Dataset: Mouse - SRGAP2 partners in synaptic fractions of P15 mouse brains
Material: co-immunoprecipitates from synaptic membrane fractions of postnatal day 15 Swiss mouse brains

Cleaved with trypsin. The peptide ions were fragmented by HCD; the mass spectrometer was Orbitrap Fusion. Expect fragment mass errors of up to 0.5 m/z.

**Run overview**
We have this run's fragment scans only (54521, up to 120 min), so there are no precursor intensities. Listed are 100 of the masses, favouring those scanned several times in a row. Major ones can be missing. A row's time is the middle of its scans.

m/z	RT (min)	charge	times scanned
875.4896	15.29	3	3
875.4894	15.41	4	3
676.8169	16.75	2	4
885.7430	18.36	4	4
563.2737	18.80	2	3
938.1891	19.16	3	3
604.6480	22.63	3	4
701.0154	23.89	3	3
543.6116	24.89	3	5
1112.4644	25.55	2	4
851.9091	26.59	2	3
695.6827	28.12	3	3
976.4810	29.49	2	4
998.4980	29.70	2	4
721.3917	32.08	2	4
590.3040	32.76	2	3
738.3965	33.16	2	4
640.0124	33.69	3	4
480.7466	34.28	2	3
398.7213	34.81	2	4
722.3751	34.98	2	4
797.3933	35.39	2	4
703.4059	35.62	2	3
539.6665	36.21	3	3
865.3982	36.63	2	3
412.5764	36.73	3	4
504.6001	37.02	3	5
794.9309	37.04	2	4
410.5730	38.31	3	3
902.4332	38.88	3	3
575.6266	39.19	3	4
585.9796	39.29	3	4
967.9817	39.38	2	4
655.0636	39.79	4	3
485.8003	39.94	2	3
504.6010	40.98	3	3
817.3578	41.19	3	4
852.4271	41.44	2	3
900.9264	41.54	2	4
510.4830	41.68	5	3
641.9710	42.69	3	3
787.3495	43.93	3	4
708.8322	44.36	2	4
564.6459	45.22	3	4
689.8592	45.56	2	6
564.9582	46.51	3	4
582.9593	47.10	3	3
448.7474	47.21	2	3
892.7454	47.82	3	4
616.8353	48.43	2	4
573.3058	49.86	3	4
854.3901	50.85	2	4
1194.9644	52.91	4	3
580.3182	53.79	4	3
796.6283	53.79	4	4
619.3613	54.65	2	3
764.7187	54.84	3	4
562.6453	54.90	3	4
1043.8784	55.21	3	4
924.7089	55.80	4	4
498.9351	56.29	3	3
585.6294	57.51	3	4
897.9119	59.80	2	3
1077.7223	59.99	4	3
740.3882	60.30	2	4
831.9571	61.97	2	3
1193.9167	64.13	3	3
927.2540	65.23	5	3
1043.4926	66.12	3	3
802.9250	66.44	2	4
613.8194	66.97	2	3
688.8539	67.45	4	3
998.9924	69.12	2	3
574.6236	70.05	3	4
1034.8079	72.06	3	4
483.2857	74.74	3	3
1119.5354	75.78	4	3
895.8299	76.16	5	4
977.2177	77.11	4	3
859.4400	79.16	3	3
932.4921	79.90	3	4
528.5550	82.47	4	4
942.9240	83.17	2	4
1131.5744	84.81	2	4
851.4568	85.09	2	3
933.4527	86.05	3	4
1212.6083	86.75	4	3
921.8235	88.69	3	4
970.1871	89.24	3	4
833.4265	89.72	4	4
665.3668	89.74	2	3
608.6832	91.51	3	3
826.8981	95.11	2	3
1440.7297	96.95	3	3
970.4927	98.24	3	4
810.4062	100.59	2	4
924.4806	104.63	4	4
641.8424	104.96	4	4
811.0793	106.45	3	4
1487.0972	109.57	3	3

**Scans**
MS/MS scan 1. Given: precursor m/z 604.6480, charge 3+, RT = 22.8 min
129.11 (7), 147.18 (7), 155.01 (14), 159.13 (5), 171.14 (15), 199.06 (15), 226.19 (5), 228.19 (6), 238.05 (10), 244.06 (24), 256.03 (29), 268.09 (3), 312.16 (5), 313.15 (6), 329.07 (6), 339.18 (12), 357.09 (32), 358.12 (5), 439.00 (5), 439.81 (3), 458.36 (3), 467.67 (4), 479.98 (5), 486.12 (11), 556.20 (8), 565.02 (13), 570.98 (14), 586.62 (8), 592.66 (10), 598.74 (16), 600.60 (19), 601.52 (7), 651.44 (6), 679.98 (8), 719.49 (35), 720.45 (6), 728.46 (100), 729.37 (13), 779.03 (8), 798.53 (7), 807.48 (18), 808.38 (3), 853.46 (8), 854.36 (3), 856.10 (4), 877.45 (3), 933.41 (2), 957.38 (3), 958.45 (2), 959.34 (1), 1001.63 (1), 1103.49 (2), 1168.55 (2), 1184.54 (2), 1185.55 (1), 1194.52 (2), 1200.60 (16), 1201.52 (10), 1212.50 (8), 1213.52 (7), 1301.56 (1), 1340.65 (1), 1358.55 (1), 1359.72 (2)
Proposed peptides: {"TPGTPGTPSYPRTPGTPK": 0.99}
Source protein: Microtubule-associated protein 2 (Map2, P20357)
Fragment ions:
y1-H2O 129.11
y1 147.18
a2 171.14
b2 199.06
y2-H2O 226.19
b3-H2O 238.05
y2 244.06
b3 256.03
a4 329.07
b4-H2O 339.18
b4 357.09
b4 M+1 358.12
y14+++ 486.12
y17+++ 570.98
precursor-H2O+++ 598.74
y11++ 600.60
y12++ 651.44
y13++ 679.98
y14-H2O++ 719.49
y14++ 728.46
y15++ 779.03
y16-H2O++ 798.53
y16++ 807.48
y8 853.46
y8 M+1 854.36
y17++ 856.10
b10 959.34
y10 1103.49
y11 1200.60
y11 M+1 1201.52
b12 1212.50
b12 M+1 1213.52
y12 1301.56
y13 1358.55

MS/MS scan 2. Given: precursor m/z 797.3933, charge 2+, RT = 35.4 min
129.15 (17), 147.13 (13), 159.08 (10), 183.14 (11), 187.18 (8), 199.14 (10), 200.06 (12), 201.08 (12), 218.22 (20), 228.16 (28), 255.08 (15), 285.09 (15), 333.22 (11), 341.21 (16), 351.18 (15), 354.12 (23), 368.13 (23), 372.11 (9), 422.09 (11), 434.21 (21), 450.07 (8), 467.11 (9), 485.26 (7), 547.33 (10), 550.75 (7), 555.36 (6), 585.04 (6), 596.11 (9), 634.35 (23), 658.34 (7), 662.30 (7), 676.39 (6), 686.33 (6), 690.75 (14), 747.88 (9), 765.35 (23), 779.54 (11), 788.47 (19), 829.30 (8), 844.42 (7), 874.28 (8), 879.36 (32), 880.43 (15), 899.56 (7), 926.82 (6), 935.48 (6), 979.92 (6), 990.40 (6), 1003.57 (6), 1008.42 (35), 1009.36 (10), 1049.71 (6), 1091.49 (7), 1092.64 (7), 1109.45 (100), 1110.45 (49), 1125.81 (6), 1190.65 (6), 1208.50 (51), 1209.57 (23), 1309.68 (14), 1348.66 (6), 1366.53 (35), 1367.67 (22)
Proposed peptides: {"INGTVTENMSLTDAK": 0.99}
Source protein: Tight junction protein 1 (Tjp1, P39447)
Fragment ions:
y1-H2O 129.15
y1 147.13
a2 or y2-H2O 200.06
y2 218.22
b2 228.16
b3 285.09
y3 333.22
b4-H2O 368.13
y4 434.21
b5-H2O 467.11
b5 485.26
y5 547.33
y10++ 555.36
y6 634.35
y7 765.35
precursor-H2O++ 788.47
b8 829.30
y8 879.36
y8 M+1 880.43
y9-H2O 990.40
y9 1008.42
y9 M+1 1009.36
y10-H2O 1091.49
y10 1109.45
y10 M+1 1110.45
y11-H2O 1190.65
y11 1208.50
y11 M+1 1209.57
y12 1309.68
y13 1366.53
y13 M+1 1367.67

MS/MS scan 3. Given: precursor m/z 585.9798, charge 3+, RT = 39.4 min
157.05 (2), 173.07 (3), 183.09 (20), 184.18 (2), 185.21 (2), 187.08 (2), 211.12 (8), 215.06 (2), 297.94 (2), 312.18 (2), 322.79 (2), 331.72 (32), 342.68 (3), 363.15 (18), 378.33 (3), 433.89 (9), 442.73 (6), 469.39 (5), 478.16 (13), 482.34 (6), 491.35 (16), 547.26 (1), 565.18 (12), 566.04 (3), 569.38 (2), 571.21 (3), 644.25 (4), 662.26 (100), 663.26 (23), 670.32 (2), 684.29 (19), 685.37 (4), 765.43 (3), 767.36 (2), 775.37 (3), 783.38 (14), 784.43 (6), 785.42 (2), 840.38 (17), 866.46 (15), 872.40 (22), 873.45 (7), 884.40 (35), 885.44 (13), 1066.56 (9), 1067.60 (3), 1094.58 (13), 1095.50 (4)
Proposed peptides: {"IGRIEDVTPIPSDSTR": 0.99}
Source protein: Small ribosomal subunit protein uS11 (Rps14, P62264)
Fragment ions:
y1-H2O 157.05
y6++ 331.72
b6++ 342.68
y3 363.15
b8-H2O++ 433.89
b8++ 442.73
y4 478.16
b9-H2O++ 482.34
b9++ 491.35
y5 565.18
y5 M+1 566.04
b5 569.38
y6-H2O 644.25
y6 662.26
y6 M+1 663.26
b6 684.29
b6 M+1 685.37
b7-H2O 765.43
y7 775.37
b7 783.38
b8-H2O 866.46
y8 872.40
y8 M+1 873.45
b8 884.40
b8 M+1 885.44
a10 1066.56
b10 1094.58
b10 M+1 1095.50

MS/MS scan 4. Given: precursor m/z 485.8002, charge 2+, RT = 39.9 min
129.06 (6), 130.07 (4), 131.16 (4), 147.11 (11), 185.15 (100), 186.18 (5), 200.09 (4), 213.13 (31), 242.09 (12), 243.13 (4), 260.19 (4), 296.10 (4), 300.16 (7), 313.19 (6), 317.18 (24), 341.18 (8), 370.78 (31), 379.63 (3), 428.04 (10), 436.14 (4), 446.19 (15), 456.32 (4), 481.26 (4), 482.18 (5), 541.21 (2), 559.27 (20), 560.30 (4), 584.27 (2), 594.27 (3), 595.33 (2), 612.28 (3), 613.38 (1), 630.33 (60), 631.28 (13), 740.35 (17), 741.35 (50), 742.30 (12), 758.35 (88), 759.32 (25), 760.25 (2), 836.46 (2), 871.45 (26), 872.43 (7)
Proposed peptides: {"VLQALEGLK": 0.99}
Source protein: Small ribosomal subunit protein eS19 (Rps19, Q9CZX8)
Fragment ions:
y1-H2O 129.06
y1 147.11
a2 185.15
b2 213.13
y2-H2O 242.09
y2 260.19
y3-NH3 300.16
a3 313.19
y3 317.18
b3 341.18
y7-H2O++ 370.78
y7++ 379.63
y8++ 436.14
y4 446.19
y5-H2O 541.21
y5 559.27
y5 M+1 560.30
y6-H2O 612.28
y6 630.33
y6 M+1 631.28
y7-H2O 740.35
y7-NH3 741.35
y7-NH3 M+1 742.30
y7 758.35
y7 M+1 759.32
y8 871.45
y8 M+1 872.43

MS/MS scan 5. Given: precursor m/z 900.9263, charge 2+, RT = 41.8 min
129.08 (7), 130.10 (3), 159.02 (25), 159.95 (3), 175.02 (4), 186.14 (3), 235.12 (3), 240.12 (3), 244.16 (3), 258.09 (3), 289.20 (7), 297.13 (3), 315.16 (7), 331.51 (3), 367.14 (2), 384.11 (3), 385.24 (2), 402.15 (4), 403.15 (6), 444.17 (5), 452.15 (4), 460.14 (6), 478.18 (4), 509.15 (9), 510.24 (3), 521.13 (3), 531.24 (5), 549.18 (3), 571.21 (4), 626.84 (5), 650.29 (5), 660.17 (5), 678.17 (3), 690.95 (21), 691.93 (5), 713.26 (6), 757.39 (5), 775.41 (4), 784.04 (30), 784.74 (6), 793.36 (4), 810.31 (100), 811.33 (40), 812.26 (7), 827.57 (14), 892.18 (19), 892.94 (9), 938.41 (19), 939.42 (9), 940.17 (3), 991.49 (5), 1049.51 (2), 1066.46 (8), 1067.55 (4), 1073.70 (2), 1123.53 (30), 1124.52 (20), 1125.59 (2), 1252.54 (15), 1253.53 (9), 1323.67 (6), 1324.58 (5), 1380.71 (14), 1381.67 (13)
Proposed peptides: {"FSWGAEGQKPGFGYGGR": 0.99}
Source protein: Isoform 4 of Myelin basic protein (Mbp, P04370-4) (or a close relative)
Fragment ions:
imm. W 159.02
y1 175.02
b2 235.12
y3 289.20
b3-H2O 403.15
y4 452.15
b4-H2O 460.14
b4 478.18
y5 509.15
y5 M+1 510.24
a5 521.13
b5-H2O 531.24
b5 549.18
y12++ 626.84
a6 650.29
b6-H2O 660.17
b6 678.17
y14++ 690.95
y7 713.26
y15++ 784.04
y8-NH3 793.36
y8 810.31
y8 M+1 811.33
y16++ 827.57
precursor-H2O++ 892.18
y9 938.41
y9 M+1 939.42
b9 991.49
y10-NH3 1049.51
y10 1066.46
y10 M+1 1067.55
y11 1123.53
y11 M+1 1124.52
y12 1252.54
y12 M+1 1253.53
y13 1323.67
y13 M+1 1324.58
y14 1380.71
y14 M+1 1381.67

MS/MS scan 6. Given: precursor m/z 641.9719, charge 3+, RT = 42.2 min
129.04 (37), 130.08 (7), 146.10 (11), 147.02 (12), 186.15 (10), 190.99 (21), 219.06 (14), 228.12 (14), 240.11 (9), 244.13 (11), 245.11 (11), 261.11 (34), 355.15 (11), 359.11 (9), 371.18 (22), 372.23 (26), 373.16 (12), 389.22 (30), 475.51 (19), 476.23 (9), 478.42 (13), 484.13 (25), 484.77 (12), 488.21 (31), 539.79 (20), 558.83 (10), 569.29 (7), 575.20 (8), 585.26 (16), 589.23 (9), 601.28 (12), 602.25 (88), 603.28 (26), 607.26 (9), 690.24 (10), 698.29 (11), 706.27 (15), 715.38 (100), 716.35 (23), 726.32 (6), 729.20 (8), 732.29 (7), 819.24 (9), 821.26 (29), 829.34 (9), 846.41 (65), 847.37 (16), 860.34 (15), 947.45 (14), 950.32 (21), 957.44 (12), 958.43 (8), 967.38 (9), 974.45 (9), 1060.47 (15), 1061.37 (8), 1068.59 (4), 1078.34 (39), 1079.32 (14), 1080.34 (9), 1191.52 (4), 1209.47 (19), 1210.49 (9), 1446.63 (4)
Proposed peptides: {"MSMKEVDEQMLNVQNK": 0.99}
Source protein: Tubulin beta-2A chain (Tubb2a, Q7TMM9) (or a close relative)
Fragment ions:
y1-H2O 129.04
y1 147.02
a2 190.99
b2 219.06
y2 261.11
y3-H2O 371.18
y3-NH3 372.23
y3 389.22
b8++ 475.51
y4 488.21
b9++ 539.79
y14+++ 569.29
y5-NH3 585.26
b5-H2O 589.23
y5 602.25
y5 M+1 603.28
b5 607.26
y6-NH3 698.29
b6 706.27
y6 715.38
y6 M+1 716.35
b7 821.26
y7-NH3 829.34
y7 846.41
y7 M+1 847.37
b8 950.32
y8-NH3 957.44
y8-NH3 M+1 958.43
y8 974.45
b9 1078.34
b9 M+1 1079.32
b10-H2O 1191.52
b10 1209.47
b10 M+1 1210.49
y12 1446.63

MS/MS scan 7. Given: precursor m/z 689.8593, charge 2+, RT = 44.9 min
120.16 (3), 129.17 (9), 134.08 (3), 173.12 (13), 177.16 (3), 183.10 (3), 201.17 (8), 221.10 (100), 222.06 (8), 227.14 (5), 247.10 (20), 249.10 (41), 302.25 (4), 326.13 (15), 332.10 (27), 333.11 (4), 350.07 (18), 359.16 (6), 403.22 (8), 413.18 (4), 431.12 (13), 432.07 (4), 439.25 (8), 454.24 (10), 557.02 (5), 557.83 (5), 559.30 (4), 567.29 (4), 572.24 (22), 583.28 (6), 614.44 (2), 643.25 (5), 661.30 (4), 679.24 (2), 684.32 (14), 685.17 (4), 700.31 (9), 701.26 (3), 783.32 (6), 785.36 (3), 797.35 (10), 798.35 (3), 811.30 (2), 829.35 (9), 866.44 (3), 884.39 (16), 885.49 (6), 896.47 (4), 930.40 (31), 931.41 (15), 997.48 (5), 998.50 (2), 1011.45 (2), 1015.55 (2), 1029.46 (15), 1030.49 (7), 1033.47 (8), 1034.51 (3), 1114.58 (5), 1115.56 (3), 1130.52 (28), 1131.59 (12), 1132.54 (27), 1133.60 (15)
Proposed peptides: {"TFTVTEKPEVID": 0.99}
Source protein: Immunoglobulin G-binding protein G (spg, P06654, Streptococcus sp.), a common contaminant
Fragment ions:
y1 134.08
a2 221.10
y2 247.10
b2 249.10
b3-H2O 332.10
b3 350.07
b4-H2O 431.12
b4-H2O M+1 432.07
y5 572.24
b6-H2O 661.30
b6 679.24
y6 700.31
y6 M+1 701.26
y7-H2O 811.30
y7 829.35
y8 930.40
y8 M+1 931.41
y9-H2O 1011.45
b9-H2O 1015.55
y9 1029.46
y9 M+1 1030.49
b9 1033.47
b9 M+1 1034.51
b10-H2O 1114.58
y10 1130.52
y10 M+1 1131.59
b10 1132.54
b10 M+1 1133.60

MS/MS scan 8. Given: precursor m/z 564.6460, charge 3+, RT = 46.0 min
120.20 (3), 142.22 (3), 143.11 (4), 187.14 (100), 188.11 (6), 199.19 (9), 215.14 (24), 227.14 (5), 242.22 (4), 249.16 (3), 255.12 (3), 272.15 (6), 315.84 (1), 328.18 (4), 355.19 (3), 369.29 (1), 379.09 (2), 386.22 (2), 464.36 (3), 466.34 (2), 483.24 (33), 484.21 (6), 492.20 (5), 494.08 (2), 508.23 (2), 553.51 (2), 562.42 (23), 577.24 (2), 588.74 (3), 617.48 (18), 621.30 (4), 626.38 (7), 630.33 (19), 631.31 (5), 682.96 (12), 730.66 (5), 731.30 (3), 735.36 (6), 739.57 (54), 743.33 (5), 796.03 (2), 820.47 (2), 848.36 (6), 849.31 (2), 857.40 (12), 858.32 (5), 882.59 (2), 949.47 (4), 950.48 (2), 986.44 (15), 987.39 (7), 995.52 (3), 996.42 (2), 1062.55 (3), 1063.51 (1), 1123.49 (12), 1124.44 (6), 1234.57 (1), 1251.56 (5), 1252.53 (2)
Proposed peptides: {"TIIIQHENIFPNPR": 0.99}
Source protein: SLIT-ROBO Rho GTPase-activating protein 2 (Srgap2, Q91Z67)
Fragment ions:
a2 187.14
b2 215.14
y4++ 242.22
y2-NH3 255.12
y2 272.15
b3 328.18
y4 483.24
y4 M+1 484.21
y9++ 562.42
y10-H2O++ 617.48
y10++ 626.38
y5 630.33
y5 M+1 631.31
y11++ 682.96
y12++ 739.57
y6 743.33
y13++ 796.03
y7 857.40
y7 M+1 858.32
b8 949.47
b8 M+1 950.48
y8 986.44
y8 M+1 987.39
b9 1062.55
b9 M+1 1063.51
y9 1123.49
y9 M+1 1124.44
y10 1251.56
y10 M+1 1252.53

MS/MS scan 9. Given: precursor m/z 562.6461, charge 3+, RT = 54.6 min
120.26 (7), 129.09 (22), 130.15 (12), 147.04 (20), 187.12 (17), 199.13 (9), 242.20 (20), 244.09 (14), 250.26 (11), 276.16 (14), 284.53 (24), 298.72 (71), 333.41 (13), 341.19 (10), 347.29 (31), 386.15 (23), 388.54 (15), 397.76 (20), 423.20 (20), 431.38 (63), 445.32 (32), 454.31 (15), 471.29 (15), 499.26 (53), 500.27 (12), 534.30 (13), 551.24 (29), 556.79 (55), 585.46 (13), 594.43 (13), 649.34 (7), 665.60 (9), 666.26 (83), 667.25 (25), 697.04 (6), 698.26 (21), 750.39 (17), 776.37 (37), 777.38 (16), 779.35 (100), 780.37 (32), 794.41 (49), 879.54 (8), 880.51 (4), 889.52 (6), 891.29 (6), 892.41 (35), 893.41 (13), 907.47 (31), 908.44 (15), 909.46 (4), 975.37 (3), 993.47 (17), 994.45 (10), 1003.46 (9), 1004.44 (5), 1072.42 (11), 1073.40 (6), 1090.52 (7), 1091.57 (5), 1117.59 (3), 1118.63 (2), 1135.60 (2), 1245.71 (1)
Proposed peptides: {"GATRLPPTLLDQFEK": 0.99}
Source protein: Disks large-associated protein 3 (Dlgap3, Q6PFD5)
Fragment ions:
b2 or y1-H2O 129.09
y1 147.04
b5++ 250.26
y2 276.16
b6++ 298.72
b7++ 347.29
b4 386.15
b8++ 397.76
y3 423.20
b9-H2O++ 445.32
b9++ 454.31
a5 471.29
b5 499.26
b5 M+1 500.27
y4-NH3 534.30
y4 551.24
precursor-H2O+++ 556.79
y10-H2O++ 585.46
y10++ 594.43
y5-NH3 649.34
y5 666.26
y5 M+1 667.25
b13-H2O++ 697.04
b8-H2O 776.37
b8-H2O M+1 777.38
y6 779.35
y6 M+1 780.37
b8 794.41
b9-H2O 889.52
y7 892.41
y7 M+1 893.41
b9 907.47
b9 M+1 908.44
y8-H2O 975.37
y8 993.47
y8 M+1 994.45
y9 1090.52
y9 M+1 1091.57
b11-H2O 1117.59
b11 1135.60
b12-H2O 1245.71

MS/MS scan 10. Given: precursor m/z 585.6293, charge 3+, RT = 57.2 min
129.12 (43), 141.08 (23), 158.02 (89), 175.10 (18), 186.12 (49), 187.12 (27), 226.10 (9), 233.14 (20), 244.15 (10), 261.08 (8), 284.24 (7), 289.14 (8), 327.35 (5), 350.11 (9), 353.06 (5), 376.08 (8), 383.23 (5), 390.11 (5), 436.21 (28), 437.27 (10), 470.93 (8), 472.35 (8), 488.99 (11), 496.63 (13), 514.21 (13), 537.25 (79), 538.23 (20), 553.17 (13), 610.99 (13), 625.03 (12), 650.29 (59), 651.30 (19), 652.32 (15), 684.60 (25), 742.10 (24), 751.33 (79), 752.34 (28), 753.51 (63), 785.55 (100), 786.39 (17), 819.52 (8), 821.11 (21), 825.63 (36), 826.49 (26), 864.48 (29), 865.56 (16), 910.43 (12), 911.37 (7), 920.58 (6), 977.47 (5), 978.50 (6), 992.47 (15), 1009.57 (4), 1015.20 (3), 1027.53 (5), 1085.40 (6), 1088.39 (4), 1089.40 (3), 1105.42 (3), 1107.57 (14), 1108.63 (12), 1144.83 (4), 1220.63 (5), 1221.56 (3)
Proposed peptides: {"NASDM(ox)IDKLTLTFNR": 0.99}
Source protein: ATP synthase F(1) complex subunit gamma, mitochondrial (Atp5f1c, Q91VR2)
Fragment ions:
a2 158.02
y1 175.10
b2 186.12
y2 289.14
y3 436.21
y3 M+1 437.27
y8++ 496.63
y4 537.25
y4 M+1 538.23
b10++ 553.17
y10++ 610.99
y5 650.29
y5 M+1 651.30
y11++ 684.60
y12++ 742.10
y6 751.33
y6 M+1 752.34
y13++ 785.55
y14++ 821.11
y7 864.48
y7 M+1 865.56
y8 992.47
b10-NH3 1088.39
b10 1105.42
y9 1107.57
y9 M+1 1108.63
y10 1220.63
y10 M+1 1221.56

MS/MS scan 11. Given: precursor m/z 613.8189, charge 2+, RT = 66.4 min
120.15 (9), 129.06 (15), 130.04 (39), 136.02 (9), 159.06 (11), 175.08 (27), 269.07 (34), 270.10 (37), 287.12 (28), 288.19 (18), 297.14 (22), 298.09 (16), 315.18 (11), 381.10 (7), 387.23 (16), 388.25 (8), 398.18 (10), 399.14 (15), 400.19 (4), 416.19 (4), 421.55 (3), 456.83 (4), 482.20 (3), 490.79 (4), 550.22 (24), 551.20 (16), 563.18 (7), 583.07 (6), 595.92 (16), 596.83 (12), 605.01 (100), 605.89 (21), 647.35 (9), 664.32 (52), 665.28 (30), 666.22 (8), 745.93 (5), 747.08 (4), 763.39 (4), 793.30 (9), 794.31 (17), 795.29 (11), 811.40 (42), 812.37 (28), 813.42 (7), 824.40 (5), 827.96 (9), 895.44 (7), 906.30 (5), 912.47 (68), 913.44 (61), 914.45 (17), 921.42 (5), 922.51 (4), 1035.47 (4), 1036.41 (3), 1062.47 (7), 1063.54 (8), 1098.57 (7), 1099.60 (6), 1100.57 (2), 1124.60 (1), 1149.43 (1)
Proposed peptides: {"QWTFNYVLR": 0.99}
Source protein: Rab-like protein 6 (Rabl6, Q5U3K5)
Fragment ions:
imm. F 120.15
imm. Y 136.02
imm. W 159.06
y1 175.08
y2-H2O 270.10
a2 287.12
y2 288.19
b2-H2O 297.14
b2 315.18
y3 387.23
b3-H2O 398.18
b3-NH3 399.14
b3-NH3 M+1 400.19
b3 416.19
y7++ 456.83
y4 550.22
b4 563.18
precursor-H2O++ 605.01
y5-NH3 647.35
y5 664.32
y6-NH3 794.31
y6 811.40
y6 M+1 812.37
y7-NH3 895.44
y7 912.47
b7-H2O 921.42
b8-NH3 1035.47
b8-NH3 M+1 1036.41
y8 1098.57
y8 M+1 1099.60

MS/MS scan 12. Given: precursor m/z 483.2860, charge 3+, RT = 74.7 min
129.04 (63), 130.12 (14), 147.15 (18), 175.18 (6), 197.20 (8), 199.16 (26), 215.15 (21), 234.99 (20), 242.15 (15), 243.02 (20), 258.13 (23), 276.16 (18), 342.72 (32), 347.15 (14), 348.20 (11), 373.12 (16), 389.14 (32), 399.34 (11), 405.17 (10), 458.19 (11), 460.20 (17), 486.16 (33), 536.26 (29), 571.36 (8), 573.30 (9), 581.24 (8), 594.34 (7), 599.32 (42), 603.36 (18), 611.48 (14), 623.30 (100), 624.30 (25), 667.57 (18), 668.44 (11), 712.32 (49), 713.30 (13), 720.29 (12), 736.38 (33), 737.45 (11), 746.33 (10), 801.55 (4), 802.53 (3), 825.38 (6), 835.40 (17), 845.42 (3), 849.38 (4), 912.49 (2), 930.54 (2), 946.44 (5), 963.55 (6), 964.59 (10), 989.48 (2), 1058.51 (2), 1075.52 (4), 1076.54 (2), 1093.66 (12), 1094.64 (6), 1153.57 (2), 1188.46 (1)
Proposed peptides: {"ILKEDILSFLEK": 0.99}
Source protein: Lipoamide acyltransferase component of branched-chain alpha-keto acid dehydrogenase complex, mitochondrial (Dbt, P53395)
Fragment ions:
y1-H2O 129.04
y1 147.15
a2 199.16
y2-H2O 258.13
y2 276.16
y3 389.14
y4 536.26
b5-H2O 581.24
b5 599.32
y10++ 611.48
y5 623.30
y5 M+1 624.30
b6 712.32
b6 M+1 713.30
y6 736.38
y6 M+1 737.45
b7 825.38
y7 849.38
b8 912.49
y8-H2O 946.44
y8 964.59
y9-H2O 1075.52
y9 1093.66
y9 M+1 1094.64

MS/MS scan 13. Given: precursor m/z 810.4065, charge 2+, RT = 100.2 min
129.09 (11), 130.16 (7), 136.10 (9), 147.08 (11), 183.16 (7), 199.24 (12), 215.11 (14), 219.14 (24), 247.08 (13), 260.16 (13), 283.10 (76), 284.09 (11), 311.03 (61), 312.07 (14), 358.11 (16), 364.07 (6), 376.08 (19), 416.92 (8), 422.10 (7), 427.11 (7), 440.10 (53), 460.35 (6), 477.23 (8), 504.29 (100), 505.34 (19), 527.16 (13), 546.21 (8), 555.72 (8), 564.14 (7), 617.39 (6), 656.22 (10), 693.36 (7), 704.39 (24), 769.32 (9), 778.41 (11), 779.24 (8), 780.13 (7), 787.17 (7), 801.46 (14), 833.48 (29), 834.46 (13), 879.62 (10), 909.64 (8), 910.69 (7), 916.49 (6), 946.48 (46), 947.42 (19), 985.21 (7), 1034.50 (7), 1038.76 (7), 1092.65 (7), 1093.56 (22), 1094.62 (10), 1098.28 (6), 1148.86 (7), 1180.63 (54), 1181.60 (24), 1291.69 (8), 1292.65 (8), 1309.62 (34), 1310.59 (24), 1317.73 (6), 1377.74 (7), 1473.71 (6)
Proposed peptides: {"M(ox)YESFIESLPFLK": 0.99}
Source protein: cAMP-dependent protein kinase type II-beta regulatory subunit (Prkar2b, P31324)
Fragment ions:
y1-H2O 129.09
imm. Y 136.10
y1 147.08
y2 260.16
a2 283.10
b2 311.03
b3-H2O 422.10
b3 440.10
y4 504.29
y4 M+1 505.34
b4 527.16
y5 617.39
b5-H2O 656.22
y6 704.39
b6-H2O 769.32
b6 787.17
precursor-H2O++ 801.46
y7 833.48
y7 M+1 834.46
b7 916.49
y8 946.48
y8 M+1 947.42
b8-H2O 985.21
y9 1093.56
y9 M+1 1094.62
y10 1180.63
y10 M+1 1181.60
y11-H2O 1291.69
y11 1309.62
y11 M+1 1310.59
b12 1473.71

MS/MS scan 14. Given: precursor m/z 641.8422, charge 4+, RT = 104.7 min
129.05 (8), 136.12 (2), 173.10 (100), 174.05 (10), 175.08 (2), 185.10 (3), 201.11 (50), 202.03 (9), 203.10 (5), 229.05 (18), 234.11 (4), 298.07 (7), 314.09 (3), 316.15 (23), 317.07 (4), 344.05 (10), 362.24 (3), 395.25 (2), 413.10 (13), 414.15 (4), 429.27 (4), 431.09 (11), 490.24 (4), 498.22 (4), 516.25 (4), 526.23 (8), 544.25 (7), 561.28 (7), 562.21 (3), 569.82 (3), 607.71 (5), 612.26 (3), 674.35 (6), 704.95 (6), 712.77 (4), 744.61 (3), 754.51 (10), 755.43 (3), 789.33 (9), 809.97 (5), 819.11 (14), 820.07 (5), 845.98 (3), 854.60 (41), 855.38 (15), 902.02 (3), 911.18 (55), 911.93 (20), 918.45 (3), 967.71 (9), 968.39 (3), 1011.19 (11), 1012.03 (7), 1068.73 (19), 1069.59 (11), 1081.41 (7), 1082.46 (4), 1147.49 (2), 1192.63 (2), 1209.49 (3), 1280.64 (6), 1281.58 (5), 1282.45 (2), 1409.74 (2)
Proposed peptides: {"SLDLDSIIAEVKAQYEDIAQKSK": 0.99}
Source protein: Keratin, type II cytoskeletal 1 (KRT1, P04264, Homo sapiens) (or a close relative), a common contaminant
Fragment ions:
y1-H2O 129.05
imm. Y 136.12
a2 173.10
b2 201.11
y2 234.11
b3-H2O 298.07
b3 316.15
y3-H2O 344.05
y3 362.24
y7++ 395.25
b4 429.27
y4 490.24
a5 516.25
b5-H2O 526.23
y5 561.28
y5 M+1 562.21
y6 674.35
y12++ 704.95
y13++ 754.51
y7 789.33
y14++ 819.11
y15++ 854.60
y16-H2O++ 902.02
y16++ 911.18
y8 918.45
y17++ 967.71
y18++ 1011.19
y19++ 1068.73
y9 1081.41
y9 M+1 1082.46
y10-NH3 1192.63
y11 1280.64
y11 M+1 1281.58

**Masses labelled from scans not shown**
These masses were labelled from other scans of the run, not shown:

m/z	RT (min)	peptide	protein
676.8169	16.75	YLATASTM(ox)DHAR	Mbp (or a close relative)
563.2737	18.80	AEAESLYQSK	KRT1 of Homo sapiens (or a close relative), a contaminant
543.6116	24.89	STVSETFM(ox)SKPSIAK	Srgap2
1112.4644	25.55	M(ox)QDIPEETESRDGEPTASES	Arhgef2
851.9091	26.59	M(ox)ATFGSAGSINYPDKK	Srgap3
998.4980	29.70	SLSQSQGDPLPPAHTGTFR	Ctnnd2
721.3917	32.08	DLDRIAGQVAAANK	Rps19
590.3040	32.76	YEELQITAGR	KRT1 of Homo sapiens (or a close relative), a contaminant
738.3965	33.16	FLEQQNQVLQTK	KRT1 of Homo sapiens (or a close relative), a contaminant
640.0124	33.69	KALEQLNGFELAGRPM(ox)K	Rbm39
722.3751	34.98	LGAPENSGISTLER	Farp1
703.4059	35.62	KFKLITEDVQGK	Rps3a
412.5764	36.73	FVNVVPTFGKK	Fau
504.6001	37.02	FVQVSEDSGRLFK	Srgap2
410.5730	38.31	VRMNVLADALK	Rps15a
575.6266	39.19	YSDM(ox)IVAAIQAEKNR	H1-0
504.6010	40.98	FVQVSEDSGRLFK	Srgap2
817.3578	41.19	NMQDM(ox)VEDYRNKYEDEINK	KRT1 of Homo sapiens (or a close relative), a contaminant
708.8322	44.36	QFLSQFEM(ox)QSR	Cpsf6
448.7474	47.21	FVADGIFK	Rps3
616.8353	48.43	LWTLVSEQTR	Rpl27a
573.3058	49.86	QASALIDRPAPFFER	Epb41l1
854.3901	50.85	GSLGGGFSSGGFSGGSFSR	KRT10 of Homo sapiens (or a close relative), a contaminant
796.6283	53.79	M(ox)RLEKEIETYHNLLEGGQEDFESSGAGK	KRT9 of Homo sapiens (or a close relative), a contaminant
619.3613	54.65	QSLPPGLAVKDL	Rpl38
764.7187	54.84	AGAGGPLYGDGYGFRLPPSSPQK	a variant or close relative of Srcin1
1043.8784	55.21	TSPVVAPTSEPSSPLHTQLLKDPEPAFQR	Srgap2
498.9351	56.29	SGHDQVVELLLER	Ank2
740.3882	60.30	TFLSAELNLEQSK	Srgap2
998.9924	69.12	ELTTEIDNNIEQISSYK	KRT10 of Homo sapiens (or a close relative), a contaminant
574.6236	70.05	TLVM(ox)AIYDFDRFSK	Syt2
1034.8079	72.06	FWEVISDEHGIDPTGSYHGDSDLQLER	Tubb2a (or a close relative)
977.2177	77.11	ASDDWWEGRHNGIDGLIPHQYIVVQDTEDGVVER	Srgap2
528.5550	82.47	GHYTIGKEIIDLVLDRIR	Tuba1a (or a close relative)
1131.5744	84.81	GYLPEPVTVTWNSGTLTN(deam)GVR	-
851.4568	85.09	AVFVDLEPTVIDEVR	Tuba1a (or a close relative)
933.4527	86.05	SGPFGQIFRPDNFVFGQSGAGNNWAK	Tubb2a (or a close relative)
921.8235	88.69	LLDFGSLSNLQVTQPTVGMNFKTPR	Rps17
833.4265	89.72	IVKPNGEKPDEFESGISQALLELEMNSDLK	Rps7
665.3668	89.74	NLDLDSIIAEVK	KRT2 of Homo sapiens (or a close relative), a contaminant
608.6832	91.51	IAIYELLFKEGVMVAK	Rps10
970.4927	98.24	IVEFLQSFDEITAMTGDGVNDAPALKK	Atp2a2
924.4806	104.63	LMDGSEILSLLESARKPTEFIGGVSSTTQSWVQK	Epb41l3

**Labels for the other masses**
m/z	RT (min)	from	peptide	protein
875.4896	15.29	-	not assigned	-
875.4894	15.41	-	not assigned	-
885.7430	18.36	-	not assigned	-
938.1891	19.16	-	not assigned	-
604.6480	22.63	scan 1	TPGTPGTPSYPRTPGTPK	Map2
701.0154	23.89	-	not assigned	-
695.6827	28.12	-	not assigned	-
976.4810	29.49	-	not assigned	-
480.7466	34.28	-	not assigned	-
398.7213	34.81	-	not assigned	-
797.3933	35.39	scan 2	INGTVTENMSLTDAK	Tjp1
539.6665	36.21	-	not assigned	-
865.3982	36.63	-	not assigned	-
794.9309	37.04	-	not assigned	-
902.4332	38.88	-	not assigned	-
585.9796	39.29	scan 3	IGRIEDVTPIPSDSTR	Rps14
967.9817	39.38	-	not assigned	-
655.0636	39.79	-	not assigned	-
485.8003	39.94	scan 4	VLQALEGLK	Rps19
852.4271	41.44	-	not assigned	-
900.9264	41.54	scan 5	FSWGAEGQKPGFGYGGR	Mbp (or a close relative)
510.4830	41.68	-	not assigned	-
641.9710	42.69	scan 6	MSMKEVDEQMLNVQNK	Tubb2a (or a close relative)
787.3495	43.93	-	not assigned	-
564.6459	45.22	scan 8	TIIIQHENIFPNPR	Srgap2
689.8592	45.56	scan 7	TFTVTEKPEVID	spg of Streptococcus sp., a contaminant
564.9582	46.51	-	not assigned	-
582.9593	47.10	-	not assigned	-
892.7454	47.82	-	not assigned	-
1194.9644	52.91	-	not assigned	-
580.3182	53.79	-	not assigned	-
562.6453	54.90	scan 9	GATRLPPTLLDQFEK	Dlgap3
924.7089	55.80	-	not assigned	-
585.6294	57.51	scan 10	NASDM(ox)IDKLTLTFNR	Atp5f1c
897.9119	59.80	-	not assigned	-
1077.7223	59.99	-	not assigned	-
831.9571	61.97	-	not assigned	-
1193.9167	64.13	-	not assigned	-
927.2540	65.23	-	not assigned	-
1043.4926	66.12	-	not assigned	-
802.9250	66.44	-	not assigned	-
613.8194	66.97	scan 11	QWTFNYVLR	Rabl6
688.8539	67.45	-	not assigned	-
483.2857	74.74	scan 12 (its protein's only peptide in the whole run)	ILKEDILSFLEK	Dbt (rests on one peptide)
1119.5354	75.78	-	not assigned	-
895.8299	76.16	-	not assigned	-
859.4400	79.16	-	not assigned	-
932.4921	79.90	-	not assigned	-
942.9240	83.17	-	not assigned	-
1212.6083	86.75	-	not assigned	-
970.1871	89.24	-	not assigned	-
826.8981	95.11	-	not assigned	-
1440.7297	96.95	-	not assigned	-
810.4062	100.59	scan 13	M(ox)YESFIESLPFLK	Prkar2b
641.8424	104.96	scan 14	SLDLDSIIAEVKAQYEDIAQKSK	KRT1 of Homo sapiens (or a close relative), a contaminant
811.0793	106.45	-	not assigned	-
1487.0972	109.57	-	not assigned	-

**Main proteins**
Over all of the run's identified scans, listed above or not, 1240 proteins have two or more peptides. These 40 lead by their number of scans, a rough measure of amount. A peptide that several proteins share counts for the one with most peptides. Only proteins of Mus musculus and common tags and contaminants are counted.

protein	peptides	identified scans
SLIT-ROBO Rho GTPase-activating protein 2 (Srgap2, Q91Z67)	81	378
Tubulin beta-2A chain (Tubb2a, Q7TMM9)	32	283
Immunoglobulin G-binding protein G (spg, P06654, Streptococcus sp.), a common contaminant	58	227
Keratin, type I cytoskeletal 9 (KRT9, P35527, Homo sapiens), a common contaminant	48	205
Large ribosomal subunit protein uL23 (Rpl23a, P62751)	22	192
Microtubule-associated protein 2 (Map2, P20357)	105	189
Band 4.1-like protein 3 (Epb41l3, Q9WV92)	69	164
Rab-like protein 6 (Rabl6, Q5U3K5)	46	153
Spectrin alpha chain, non-erythrocytic 1 (Sptan1, P16546)	103	147
Tight junction protein 1 (Tjp1, P39447)	76	134
Microtubule-associated protein 1B (Map1b, P14873)	77	133
Small ribosomal subunit protein eS7 (Rps7, P62082)	26	133
Isoform 4 of Myelin basic protein (Mbp, P04370-4)	27	124
Keratin, type II cytoskeletal 1 (KRT1, P04264, Homo sapiens), a common contaminant	49	120
Tubulin alpha-1A chain (Tuba1a, P68369) (or a close relative)	25	119
Myosin-10 (Myh10, Q61879)	82	116
EH domain-binding protein 1 (Ehbp1, Q69ZW3)	55	114
SLIT-ROBO Rho GTPase-activating protein 3 (Srgap3, Q812A2)	53	110
Small ribosomal subunit protein uS13 (Rps18, P62270)	29	101
Keratin, type I cytoskeletal 10 (KRT10, P13645, Homo sapiens), a common contaminant	37	93
Small ribosomal subunit protein eS17 (Rps17, P63276)	13	93
Microtubule-associated tumor suppressor candidate 2 homolog (Mtus2, Q3UHD3)	61	92
PH and SEC7 domain-containing protein 3 (Psd3, Q2PFD7)	43	91
Small ribosomal subunit protein eS1 (Rps3a, P97351)	25	91
Small ribosomal subunit protein uS19 (Rps15, P62843)	8	89
SRC kinase signaling inhibitor 1 (Srcin1, Q9QWI6)	59	88
Microtubule-associated protein 1A (Map1a, Q9QYR6)	58	81
Heat shock cognate 71 kDa protein (Hspa8, P63017)	40	76
Catenin delta-2 (Ctnnd2, O35927)	39	75
Spectrin beta chain, non-erythrocytic 1 (Sptbn1, Q62261)	58	70
Oxysterol-binding protein-related protein 6 (Osbpl6, Q8BXR9)	42	70
FERM, ARHGEF and pleckstrin domain-containing protein 1 (Farp1, F8VPU2)	37	66
TBC1 domain family member 10B (Tbc1d10b, Q8BHL3)	29	66
Ankyrin-2 (Ank2, Q8C8R3)	54	65
Band 4.1-like protein 2 (Epb41l2, O70318)	37	65
Microtubule-associated protein 6 (Map6, Q7TSJ2)	36	64
Synaptotagmin-1 (Syt1, P46096)	24	64
Tubulin beta-3 chain (Tubb3, Q9ERD7)	17	64
Brefeldin A-inhibited guanine nucleotide-exchange protein 2 (Arfgef2, A2A5R2)	36	63
Actin, cytoplasmic 2 (Actg1, P63260) (or a close relative)	23	59